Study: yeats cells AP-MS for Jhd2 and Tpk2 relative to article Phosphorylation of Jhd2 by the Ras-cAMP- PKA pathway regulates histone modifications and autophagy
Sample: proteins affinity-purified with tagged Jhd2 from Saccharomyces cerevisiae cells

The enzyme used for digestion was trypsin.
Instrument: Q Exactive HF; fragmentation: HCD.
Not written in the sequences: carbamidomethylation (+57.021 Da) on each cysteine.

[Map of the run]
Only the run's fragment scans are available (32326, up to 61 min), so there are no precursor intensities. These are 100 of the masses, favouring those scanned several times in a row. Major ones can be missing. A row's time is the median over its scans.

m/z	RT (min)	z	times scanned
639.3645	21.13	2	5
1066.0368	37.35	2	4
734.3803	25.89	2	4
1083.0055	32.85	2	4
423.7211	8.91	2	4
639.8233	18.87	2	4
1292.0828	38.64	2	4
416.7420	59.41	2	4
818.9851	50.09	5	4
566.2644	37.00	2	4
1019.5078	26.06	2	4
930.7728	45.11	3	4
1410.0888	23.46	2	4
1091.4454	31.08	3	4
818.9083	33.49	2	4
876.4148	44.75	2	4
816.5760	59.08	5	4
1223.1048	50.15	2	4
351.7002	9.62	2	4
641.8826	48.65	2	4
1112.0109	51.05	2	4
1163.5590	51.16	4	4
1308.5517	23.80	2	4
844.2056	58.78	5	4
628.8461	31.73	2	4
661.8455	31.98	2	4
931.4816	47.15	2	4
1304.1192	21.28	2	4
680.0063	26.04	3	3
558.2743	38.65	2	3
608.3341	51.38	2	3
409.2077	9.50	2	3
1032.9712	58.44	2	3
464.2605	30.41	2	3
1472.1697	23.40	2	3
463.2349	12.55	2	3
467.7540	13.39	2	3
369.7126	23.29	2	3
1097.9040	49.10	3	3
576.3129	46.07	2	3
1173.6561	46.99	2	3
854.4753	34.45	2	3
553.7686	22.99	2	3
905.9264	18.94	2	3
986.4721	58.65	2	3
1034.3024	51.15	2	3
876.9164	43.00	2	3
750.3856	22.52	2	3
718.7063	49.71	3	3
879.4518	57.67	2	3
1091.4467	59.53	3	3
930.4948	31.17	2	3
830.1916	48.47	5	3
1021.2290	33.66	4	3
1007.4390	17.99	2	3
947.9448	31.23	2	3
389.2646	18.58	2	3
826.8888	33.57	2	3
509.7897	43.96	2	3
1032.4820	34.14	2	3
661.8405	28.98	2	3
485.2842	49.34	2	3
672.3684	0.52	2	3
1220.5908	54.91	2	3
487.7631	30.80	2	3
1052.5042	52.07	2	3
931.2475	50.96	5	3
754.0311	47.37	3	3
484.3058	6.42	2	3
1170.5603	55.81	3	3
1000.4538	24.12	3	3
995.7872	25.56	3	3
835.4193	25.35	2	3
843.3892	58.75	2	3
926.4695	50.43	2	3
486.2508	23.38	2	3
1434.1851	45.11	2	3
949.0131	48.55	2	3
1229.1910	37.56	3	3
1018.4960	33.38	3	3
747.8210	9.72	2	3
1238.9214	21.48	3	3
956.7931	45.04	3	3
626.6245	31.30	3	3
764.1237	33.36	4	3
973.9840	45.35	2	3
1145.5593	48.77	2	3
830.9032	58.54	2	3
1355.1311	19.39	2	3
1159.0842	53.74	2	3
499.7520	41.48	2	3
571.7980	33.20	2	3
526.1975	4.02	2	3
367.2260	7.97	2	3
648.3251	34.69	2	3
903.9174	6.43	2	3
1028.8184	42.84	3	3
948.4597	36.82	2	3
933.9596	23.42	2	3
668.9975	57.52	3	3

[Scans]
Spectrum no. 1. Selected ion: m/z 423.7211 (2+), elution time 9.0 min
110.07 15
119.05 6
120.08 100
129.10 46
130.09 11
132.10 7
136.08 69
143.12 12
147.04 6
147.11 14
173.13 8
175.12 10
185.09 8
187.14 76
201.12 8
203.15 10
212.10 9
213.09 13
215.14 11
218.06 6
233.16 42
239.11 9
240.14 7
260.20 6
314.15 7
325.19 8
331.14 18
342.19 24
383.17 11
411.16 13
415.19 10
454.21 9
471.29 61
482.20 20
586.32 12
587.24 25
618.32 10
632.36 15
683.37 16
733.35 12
ID: YPDPNIK [confident, 99%]
Protein: Small ribosomal subunit protein eS4B (RPS4B, P0CX36)
Matched peaks: 147.11 is y1; 260.20 is y2; 471.29 is y4; 586.32 is y5; 683.37 is y6; 342.19 is y6++; 587.24 is b5; 129.10 is y1-H2O; 130.09 is y1-NH3; 325.19 is PNI internal; 136.08 is imm(Y)

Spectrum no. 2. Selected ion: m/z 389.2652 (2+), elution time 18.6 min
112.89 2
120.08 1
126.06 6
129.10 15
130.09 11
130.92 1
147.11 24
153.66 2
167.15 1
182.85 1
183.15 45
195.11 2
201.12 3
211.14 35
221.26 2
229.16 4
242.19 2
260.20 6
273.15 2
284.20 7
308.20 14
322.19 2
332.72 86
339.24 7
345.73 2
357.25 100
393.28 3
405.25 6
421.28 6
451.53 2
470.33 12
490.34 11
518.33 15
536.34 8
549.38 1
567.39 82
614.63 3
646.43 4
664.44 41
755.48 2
ID: IPPLPLK [confident, 99%]
Protein: C-1-tetrahydrofolate synthase, cytoplasmic (ADE3, P07245)
Matched peaks: 147.11 is y1; 260.20 is y2; 357.25 is y3; 470.33 is y4; 567.39 is y5; 284.20 is y5++; 664.44 is y6; 332.72 is y6++; 211.14 is b2; 308.20 is b3; 421.28 is b4; 518.33 is b5; 129.10 is y1-H2O; 130.09 is y1-NH3; 242.19 is y2-H2O; 339.24 is y3-H2O; 183.15 is a2; 393.28 is a4; 490.34 is a5; 195.11 is PP internal; 405.25 is PPLP internal

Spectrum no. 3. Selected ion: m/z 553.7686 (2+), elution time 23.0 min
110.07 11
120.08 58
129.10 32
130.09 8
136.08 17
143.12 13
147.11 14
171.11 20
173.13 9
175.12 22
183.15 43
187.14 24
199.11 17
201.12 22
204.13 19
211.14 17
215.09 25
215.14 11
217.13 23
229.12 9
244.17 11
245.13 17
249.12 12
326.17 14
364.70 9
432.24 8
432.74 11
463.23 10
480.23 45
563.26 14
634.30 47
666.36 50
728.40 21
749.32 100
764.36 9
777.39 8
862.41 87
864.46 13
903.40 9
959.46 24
ID: FPLDAMQER [confident, 99%]
Protein: tRNA-aminoacylation cofactor ARC1 (ARC1, P46672)
Matched peaks: 175.12 is y1; 563.26 is y4; 634.30 is y5; 749.32 is y6; 862.41 is y7; 959.46 is y8; 480.23 is y8++; 245.13 is b2; 217.13 is a2; 183.15 is PL-CO internal; 201.12 is LD-CO internal; 211.14 is PL internal; 229.12 is LD internal; 326.17 is PLD internal; 120.08 is imm(F)

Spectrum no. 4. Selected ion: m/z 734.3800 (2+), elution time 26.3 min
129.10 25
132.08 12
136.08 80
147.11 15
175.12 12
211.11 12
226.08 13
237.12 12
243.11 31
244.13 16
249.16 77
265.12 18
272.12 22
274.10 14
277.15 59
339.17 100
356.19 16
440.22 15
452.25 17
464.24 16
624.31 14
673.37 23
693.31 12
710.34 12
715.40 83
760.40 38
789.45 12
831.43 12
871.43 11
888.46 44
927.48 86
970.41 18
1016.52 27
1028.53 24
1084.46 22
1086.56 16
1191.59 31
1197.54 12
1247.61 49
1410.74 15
ID: IYYTPDPSELAAK [likely, 70%]
Protein: Fatty acid synthase subunit alpha (FAS2, P19097), if the peptide is right
Matched peaks: 147.11 is y1; 715.40 is y7; 927.48 is y9; 464.24 is y9++; 1028.53 is y10; 1191.59 is y11; 277.15 is b2; 440.22 is b3; 129.10 is y1-H2O; 249.16 is a2; 237.12 is YT-CO internal; 265.12 is YT internal; 136.08 is imm(Y)

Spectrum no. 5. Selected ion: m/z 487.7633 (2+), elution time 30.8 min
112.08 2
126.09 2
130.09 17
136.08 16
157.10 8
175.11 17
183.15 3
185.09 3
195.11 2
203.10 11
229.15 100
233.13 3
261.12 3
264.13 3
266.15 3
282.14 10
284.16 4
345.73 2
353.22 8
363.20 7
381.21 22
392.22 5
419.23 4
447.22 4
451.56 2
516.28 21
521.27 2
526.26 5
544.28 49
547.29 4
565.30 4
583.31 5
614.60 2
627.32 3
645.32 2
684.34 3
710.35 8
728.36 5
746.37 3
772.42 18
ID: TTPPSVYPL [possible, 50%]
Matched peaks: 229.15 is y2; 392.22 is y3; 772.42 is y7; 203.10 is b2; 583.31 is b6; 746.37 is b7; 185.09 is b2-H2O; 282.14 is b3-H2O; 565.30 is b6-H2O; 728.36 is b7-H2O; 175.11 is a2; 195.11 is PP internal; 233.13 is YP-CO internal; 261.12 is YP internal; 266.15 is PSV-H2O internal; 284.16 is PSV internal; 381.21 is PPSV internal; 447.22 is PSVY internal; 544.28 is PPSVY internal; 136.08 is imm(Y)

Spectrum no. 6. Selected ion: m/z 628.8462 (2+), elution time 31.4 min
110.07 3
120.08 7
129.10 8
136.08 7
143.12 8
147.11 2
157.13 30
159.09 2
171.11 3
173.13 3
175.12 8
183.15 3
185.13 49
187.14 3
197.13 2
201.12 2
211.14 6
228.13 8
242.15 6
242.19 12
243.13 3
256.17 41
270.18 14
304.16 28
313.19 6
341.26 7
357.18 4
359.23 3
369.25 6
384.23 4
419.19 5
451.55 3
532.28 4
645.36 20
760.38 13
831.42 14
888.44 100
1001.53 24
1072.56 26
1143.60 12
ID: IAAIGADLIDER [confident, 99%]
Protein: Elongation factor 3A (YEF3, P16521)
Matched peaks: 175.12 is y1; 304.16 is y2; 419.19 is y3; 532.28 is y4; 645.36 is y5; 760.38 is y6; 831.42 is y7; 888.44 is y8; 1001.53 is y9; 1072.56 is y10; 1143.60 is y11; 185.13 is b2; 256.17 is b3; 369.25 is b4; 157.13 is a2; 341.26 is a4; 143.12 is IG-CO internal; 171.11 is IG internal; 242.15 is AIG internal; 313.19 is AAIG internal; 357.18 is IGAD internal

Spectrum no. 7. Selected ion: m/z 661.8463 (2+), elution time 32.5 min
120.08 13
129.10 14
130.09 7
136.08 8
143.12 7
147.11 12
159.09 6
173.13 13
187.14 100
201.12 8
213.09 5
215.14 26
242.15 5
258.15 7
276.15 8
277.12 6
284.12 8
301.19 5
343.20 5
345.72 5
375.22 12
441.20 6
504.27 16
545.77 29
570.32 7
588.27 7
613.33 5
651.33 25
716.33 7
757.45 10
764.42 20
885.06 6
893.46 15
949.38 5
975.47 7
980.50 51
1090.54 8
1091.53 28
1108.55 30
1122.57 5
ID: TLQSELFEVEK [confident, 99%]
Protein: Nucleosome assembly protein (NAP1, P25293)
Matched peaks: 147.11 is y1; 276.15 is y2; 375.22 is y3; 504.27 is y4; 651.33 is y5; 764.42 is y6; 893.46 is y7; 980.50 is y8; 1108.55 is y9; 215.14 is b2; 343.20 is b3; 129.10 is y1-H2O; 130.09 is y1-NH3; 258.15 is y2-H2O; 1090.54 is y9-H2O; 1091.53 is y9-NH3; 545.77 is y9-H2O++; 187.14 is a2; 242.15 is LQ internal; 277.12 is FE internal; 120.08 is imm(F)

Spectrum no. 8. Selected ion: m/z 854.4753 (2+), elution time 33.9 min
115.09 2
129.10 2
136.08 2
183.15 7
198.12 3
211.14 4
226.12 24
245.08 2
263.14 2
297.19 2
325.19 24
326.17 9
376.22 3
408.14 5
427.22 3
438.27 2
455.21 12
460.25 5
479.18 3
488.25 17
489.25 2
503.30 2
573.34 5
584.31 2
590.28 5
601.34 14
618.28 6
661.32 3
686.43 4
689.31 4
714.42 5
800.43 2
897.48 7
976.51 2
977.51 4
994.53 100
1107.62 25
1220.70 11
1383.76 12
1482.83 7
ID: PQVYILPPPAEQLSR [confident, 99%]
Matched peaks: 503.30 is y4; 800.43 is y7; 897.48 is y8; 994.53 is y9; 1107.62 is y10; 1220.70 is y11; 1383.76 is y12; 1482.83 is y13; 226.12 is b2; 325.19 is b3; 488.25 is b4; 601.34 is b5; 714.42 is b6; 977.51 is y9-NH3; 584.31 is b5-NH3; 198.12 is a2; 297.19 is a3; 460.25 is a4; 573.34 is a5; 686.43 is a6; 183.15 is LP-CO internal; 211.14 is LP internal; 263.14 is VY internal; 376.22 is VYI internal; 136.08 is imm(Y)

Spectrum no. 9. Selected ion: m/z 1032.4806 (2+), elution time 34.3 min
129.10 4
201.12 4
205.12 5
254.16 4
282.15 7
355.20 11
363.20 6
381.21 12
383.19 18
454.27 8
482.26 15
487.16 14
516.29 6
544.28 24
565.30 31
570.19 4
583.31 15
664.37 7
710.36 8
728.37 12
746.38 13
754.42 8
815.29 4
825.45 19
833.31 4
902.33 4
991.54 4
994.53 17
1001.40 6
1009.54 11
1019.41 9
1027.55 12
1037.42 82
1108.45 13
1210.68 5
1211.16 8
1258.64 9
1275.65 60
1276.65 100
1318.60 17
ID: TTPPSVYPLAPGCGDTTGSSV [probable, 90%]
Matched peaks: 205.12 is y2; 1037.42 is y11; 1318.60 is y14; 583.31 is b6; 1027.55 is b10; 1019.41 is y11-H2O; 282.15 is b3-H2O; 565.30 is b6-H2O; 1009.54 is b10-H2O; 381.21 is PPSV internal; 383.19 is TPPS internal; 487.16 is PGCGD internal; 544.28 is PPSVY internal

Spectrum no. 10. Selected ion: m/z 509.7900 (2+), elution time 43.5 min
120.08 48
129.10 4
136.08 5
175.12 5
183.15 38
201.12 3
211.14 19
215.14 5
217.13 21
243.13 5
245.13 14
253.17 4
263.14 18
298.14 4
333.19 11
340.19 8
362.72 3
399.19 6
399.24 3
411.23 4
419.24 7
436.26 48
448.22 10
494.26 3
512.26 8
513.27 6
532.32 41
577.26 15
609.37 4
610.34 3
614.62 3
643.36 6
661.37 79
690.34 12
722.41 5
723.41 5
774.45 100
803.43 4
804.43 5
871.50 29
ID: FPLEIRPF [confident, 99%]
Protein: Aspartate--tRNA ligase, cytoplasmic (DPS1, P04802)
Matched peaks: 263.14 is y2; 419.24 is y3; 532.32 is y4; 661.37 is y5; 774.45 is y6; 871.50 is y7; 436.26 is y7++; 245.13 is b2; 643.36 is y5-H2O; 217.13 is a2; 183.15 is PL-CO internal; 211.14 is PL internal; 215.14 is LE-CO internal; 243.13 is LE internal; 340.19 is PLE internal; 399.24 is EIR internal; 609.37 is PLEIR internal; 120.08 is imm(F)

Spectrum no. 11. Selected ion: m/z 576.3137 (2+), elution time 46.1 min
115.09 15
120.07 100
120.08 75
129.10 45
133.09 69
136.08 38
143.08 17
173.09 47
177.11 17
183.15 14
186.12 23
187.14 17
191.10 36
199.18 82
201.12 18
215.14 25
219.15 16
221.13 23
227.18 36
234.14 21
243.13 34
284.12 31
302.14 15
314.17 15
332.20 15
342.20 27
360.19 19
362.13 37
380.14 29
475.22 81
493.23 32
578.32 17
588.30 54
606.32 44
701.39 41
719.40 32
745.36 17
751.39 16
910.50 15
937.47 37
ID: ILDYTIIEAT [confident, 99%]
Protein: Acetyl-CoA hydrolase (ACH1, P32316)
Matched peaks: 120.07 is y1; 191.10 is y2; 227.18 is b2; 342.20 is b3; 606.32 is b5; 719.40 is b6; 173.09 is y2-H2O; 302.14 is y3-H2O; 588.30 is b5-H2O; 701.39 is b6-H2O; 199.18 is a2; 187.14 is TI-CO internal; 215.14 is TI internal; 243.13 is IE internal; 314.17 is IEA internal; 362.13 is DYT-H2O internal; 380.14 is DYT internal; 493.23 is LDYT internal; 136.08 is imm(Y)

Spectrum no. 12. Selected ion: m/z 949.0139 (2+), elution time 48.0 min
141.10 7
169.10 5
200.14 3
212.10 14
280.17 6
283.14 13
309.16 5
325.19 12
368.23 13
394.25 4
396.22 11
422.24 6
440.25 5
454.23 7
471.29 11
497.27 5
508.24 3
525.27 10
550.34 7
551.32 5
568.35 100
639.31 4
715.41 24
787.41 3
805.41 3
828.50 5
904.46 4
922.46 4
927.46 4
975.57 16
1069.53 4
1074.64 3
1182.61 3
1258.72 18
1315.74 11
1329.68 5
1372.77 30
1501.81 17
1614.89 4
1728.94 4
ID: APNLEGGPSVFIFPPNIK [confident, 99%]
Matched peaks: 471.29 is y4; 568.35 is y5; 715.41 is y6; 828.50 is y7; 975.57 is y8; 1074.64 is y9; 1258.72 is y11; 1315.74 is y12; 1372.77 is y13; 1501.81 is y14; 1614.89 is y15; 1728.94 is y16; 169.10 is b2; 283.14 is b3; 396.22 is b4; 525.27 is b5; 639.31 is b7; 922.46 is b10; 1069.53 is b11; 1182.61 is b12; 1329.68 is b13; 551.32 is y5-NH3; 508.24 is b5-NH3; 904.46 is b10-H2O; 141.10 is a2; 368.23 is a4; 497.27 is a5; 212.10 is PN internal; 309.16 is PPN internal; 325.19 is PNL internal; 422.24 is PPNI internal; 454.23 is PNLE internal

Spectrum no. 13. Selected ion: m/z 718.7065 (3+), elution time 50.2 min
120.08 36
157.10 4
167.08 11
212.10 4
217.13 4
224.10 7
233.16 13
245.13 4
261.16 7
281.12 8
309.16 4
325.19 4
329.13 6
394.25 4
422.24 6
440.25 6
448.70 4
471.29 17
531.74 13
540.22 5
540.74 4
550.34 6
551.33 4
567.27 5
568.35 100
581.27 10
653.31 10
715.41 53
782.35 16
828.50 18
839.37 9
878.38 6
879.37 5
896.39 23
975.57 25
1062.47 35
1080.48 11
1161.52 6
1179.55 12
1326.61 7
Relative to scan 12, the neutral mass is about 257.08 Da heavier. Recurring here: scan 12's y4, y5, y6, y7 and y8. Shifted by that mass: that scan's b3 to 540.22 (b5 here), b4 to 653.31 (b6 here), b5 to 782.35 (b7 here), b7 to 896.39 (b9 here), b10 to 1179.55 (b12 here).
ID: CPAPNLEGGPSVFIFPPNIK [confident, 98%]
Matched peaks: 471.29 is y4; 568.35 is y5; 715.41 is y6; 828.50 is y7; 975.57 is y8; 329.13 is b3; 540.22 is b5; 653.31 is b6; 782.35 is b7; 839.37 is b8; 896.39 is b9; 1080.48 is b11; 1179.55 is b12; 1326.61 is b13; 878.38 is b9-H2O; 879.37 is b9-NH3; 1062.47 is b11-H2O; 212.10 is PN internal; 217.13 is FP-CO internal; 233.16 is FI-CO internal; 245.13 is FP internal; 261.16 is FI internal; 309.16 is PPN internal; 325.19 is PNL internal; 422.24 is PPNI internal; 120.08 is imm(F)

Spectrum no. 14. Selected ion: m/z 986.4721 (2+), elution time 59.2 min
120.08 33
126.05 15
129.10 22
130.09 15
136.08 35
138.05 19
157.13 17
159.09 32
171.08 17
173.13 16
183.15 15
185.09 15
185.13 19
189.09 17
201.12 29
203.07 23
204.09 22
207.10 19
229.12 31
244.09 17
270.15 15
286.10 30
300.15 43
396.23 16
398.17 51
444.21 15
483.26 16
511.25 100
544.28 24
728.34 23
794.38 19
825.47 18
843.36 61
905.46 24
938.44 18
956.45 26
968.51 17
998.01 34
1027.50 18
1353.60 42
ID: DPANLPWGSSNVDIAIDST [probable, 90%]
Protein: Glyceraldehyde-3-phosphate dehydrogenase 3 (TDH3, P00359)
Matched peaks: 207.10 is y2; 398.17 is b4; 511.25 is b5; 794.38 is b7; 938.44 is b9; 1353.60 is b13; 189.09 is y2-H2O; 185.09 is a2; 483.26 is a5; 300.15 is DIA internal; 159.09 is imm(W)

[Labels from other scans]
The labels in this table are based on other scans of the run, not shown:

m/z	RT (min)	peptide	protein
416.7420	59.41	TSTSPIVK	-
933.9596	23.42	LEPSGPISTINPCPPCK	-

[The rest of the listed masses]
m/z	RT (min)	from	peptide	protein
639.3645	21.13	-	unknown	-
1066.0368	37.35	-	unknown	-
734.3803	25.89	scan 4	IYYTPDPSELAAK (uncertain)	FAS2, if the peptide is right
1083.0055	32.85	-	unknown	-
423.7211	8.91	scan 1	YPDPNIK	RPS4B
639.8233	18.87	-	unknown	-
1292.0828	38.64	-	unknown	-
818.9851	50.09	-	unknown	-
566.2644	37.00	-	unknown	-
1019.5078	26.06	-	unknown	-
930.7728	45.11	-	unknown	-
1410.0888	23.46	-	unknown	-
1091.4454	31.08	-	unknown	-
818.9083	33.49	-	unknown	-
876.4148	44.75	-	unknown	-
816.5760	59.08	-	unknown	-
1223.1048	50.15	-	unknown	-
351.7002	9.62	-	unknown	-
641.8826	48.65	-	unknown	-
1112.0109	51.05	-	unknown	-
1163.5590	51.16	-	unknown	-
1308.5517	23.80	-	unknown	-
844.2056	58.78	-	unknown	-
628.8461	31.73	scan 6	IAAIGADLIDER	YEF3
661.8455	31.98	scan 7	TLQSELFEVEK	NAP1
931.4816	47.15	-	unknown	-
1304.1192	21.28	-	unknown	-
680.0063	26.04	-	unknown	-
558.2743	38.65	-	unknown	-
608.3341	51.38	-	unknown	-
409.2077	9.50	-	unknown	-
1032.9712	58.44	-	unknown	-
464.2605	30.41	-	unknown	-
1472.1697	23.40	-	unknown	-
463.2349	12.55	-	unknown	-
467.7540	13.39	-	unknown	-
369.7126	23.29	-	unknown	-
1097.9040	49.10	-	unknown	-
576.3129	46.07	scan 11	ILDYTIIEAT	ACH1
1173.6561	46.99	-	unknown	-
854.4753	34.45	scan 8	PQVYILPPPAEQLSR	-
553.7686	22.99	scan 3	FPLDAMQER	ARC1
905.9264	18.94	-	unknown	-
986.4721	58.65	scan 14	DPANLPWGSSNVDIAIDST	TDH3
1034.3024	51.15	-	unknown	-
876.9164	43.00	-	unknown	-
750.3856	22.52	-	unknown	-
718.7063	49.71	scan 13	CPAPNLEGGPSVFIFPPNIK	-
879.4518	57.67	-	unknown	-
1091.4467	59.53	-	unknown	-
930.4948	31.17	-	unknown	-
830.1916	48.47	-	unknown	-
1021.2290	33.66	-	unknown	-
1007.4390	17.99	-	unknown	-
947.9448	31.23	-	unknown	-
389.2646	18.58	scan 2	IPPLPLK	ADE3
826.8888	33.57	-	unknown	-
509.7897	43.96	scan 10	FPLEIRPF	DPS1
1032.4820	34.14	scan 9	TTPPSVYPLAPGCGDTTGSSV	-
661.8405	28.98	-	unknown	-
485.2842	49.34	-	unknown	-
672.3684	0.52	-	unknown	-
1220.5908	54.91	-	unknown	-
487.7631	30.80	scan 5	TTPPSVYPL (uncertain)	-
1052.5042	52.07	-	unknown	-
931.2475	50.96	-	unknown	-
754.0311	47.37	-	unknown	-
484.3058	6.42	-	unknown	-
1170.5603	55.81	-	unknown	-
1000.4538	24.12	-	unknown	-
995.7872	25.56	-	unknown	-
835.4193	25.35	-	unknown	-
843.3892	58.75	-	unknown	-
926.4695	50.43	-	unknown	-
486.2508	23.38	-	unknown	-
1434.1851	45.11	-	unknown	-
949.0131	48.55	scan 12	APNLEGGPSVFIFPPNIK	-
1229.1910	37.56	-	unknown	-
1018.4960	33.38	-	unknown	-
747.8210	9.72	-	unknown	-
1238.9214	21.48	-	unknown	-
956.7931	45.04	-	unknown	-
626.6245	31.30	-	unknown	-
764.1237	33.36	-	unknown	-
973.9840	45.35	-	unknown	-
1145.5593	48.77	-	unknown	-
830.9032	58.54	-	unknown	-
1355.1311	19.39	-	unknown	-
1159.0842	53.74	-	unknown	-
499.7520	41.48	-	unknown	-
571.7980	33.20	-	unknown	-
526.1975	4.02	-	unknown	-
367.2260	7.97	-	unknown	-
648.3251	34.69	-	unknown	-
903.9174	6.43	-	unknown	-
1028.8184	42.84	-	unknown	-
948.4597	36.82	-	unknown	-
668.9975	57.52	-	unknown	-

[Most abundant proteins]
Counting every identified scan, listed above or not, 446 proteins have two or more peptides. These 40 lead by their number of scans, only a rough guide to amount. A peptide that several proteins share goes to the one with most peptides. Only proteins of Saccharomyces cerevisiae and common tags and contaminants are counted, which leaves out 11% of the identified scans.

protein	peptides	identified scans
ATP-dependent molecular chaperone HSC82 (HSC82, P15108)	74	202
Elongation factor 1-alpha (TEF1, P02994)	45	193
Glyceraldehyde-3-phosphate dehydrogenase 3 (TDH3, P00359)	44	126
Elongation factor 3A (YEF3, P16521)	81	121
Elongation factor 2 (EFT1, P32324)	64	98
Phosphoglycerate kinase (PGK1, P00560)	35	96
Heat shock protein SSA2 (SSA2, P10592)	48	93
Multifunctional protein URA2 (URA2, P07259)	61	69
Citrate synthase, mitochondrial (CIT1, P00890)	33	61
V-type proton ATPase catalytic subunit A (VMA1, P17255)	39	52
Heat shock protein homolog SSE1 (SSE1, P32589)	35	49
Glyceraldehyde-3-phosphate dehydrogenase 1 (TDH1, P00360)	14	45
Histone demethylase JHD2 (JHD2, P47156)	35	44
6-phosphogluconate dehydrogenase, decarboxylating 1 (GND1, P38720)	27	41
Isoleucine--tRNA ligase, cytoplasmic (ILS1, P09436)	32	40
Pyruvate kinase 1 (CDC19, P00549)	28	37
Ribosome-associated molecular chaperone SSB2 (SSB2, P40150)	26	36
Alanine--tRNA ligase, mitochondrial (ALA1, P40825)	30	35
C-1-tetrahydrofolate synthase, cytoplasmic (ADE3, P07245)	27	35
ATP-dependent 6-phosphofructokinase subunit alpha (PFK1, P16861)	28	34
Keratin, type II cytoskeletal 1 (KRT1, P04264, Homo sapiens), a common contaminant	27	34
Glycine--tRNA ligase 1, mitochondrial (GRS1, P38088)	25	33
Acetyl-CoA hydrolase (ACH1, P32316)	23	32
Eukaryotic translation initiation factor 5A-1 (HYP2, P23301)	14	32
Lysine--tRNA ligase, cytoplasmic (KRS1, P15180)	25	31
Cell division control protein 48 (CDC48, P25694)	25	30
Heat shock protein 60, mitochondrial (HSP60, P19882)	24	30
Aspartate--tRNA ligase, cytoplasmic (DPS1, P04802)	24	30
Bifunctional purine biosynthetic protein ADE5,7 (ADE57, P07244)	28	29
Heat shock protein 104 (HSP104, P31539)	27	29
Fatty acid synthase subunit alpha (FAS2, P19097)	25	28
Ribosome-associated complex subunit SSZ1 (SSZ1, P38788)	24	28
Threonine--tRNA ligase, cytoplasmic (THS1, P04801)	24	28
Isocitrate dehydrogenase [NADP], mitochondrial (IDP1, P21954)	23	28
Ubiquitin-activating enzyme E1 1 (UBA1, P22515)	22	28
Serine hydroxymethyltransferase, cytosolic (SHM2, P37291)	19	28
Protein BMH1 (BMH1, P29311)	14	28
Fatty acid synthase subunit beta (FAS1, P07149)	25	27
ATP-dependent RNA helicase eIF4A (TIF1, P10081)	22	27
Small ribosomal subunit protein eS8A (RPS8A, P0CX39)	7	27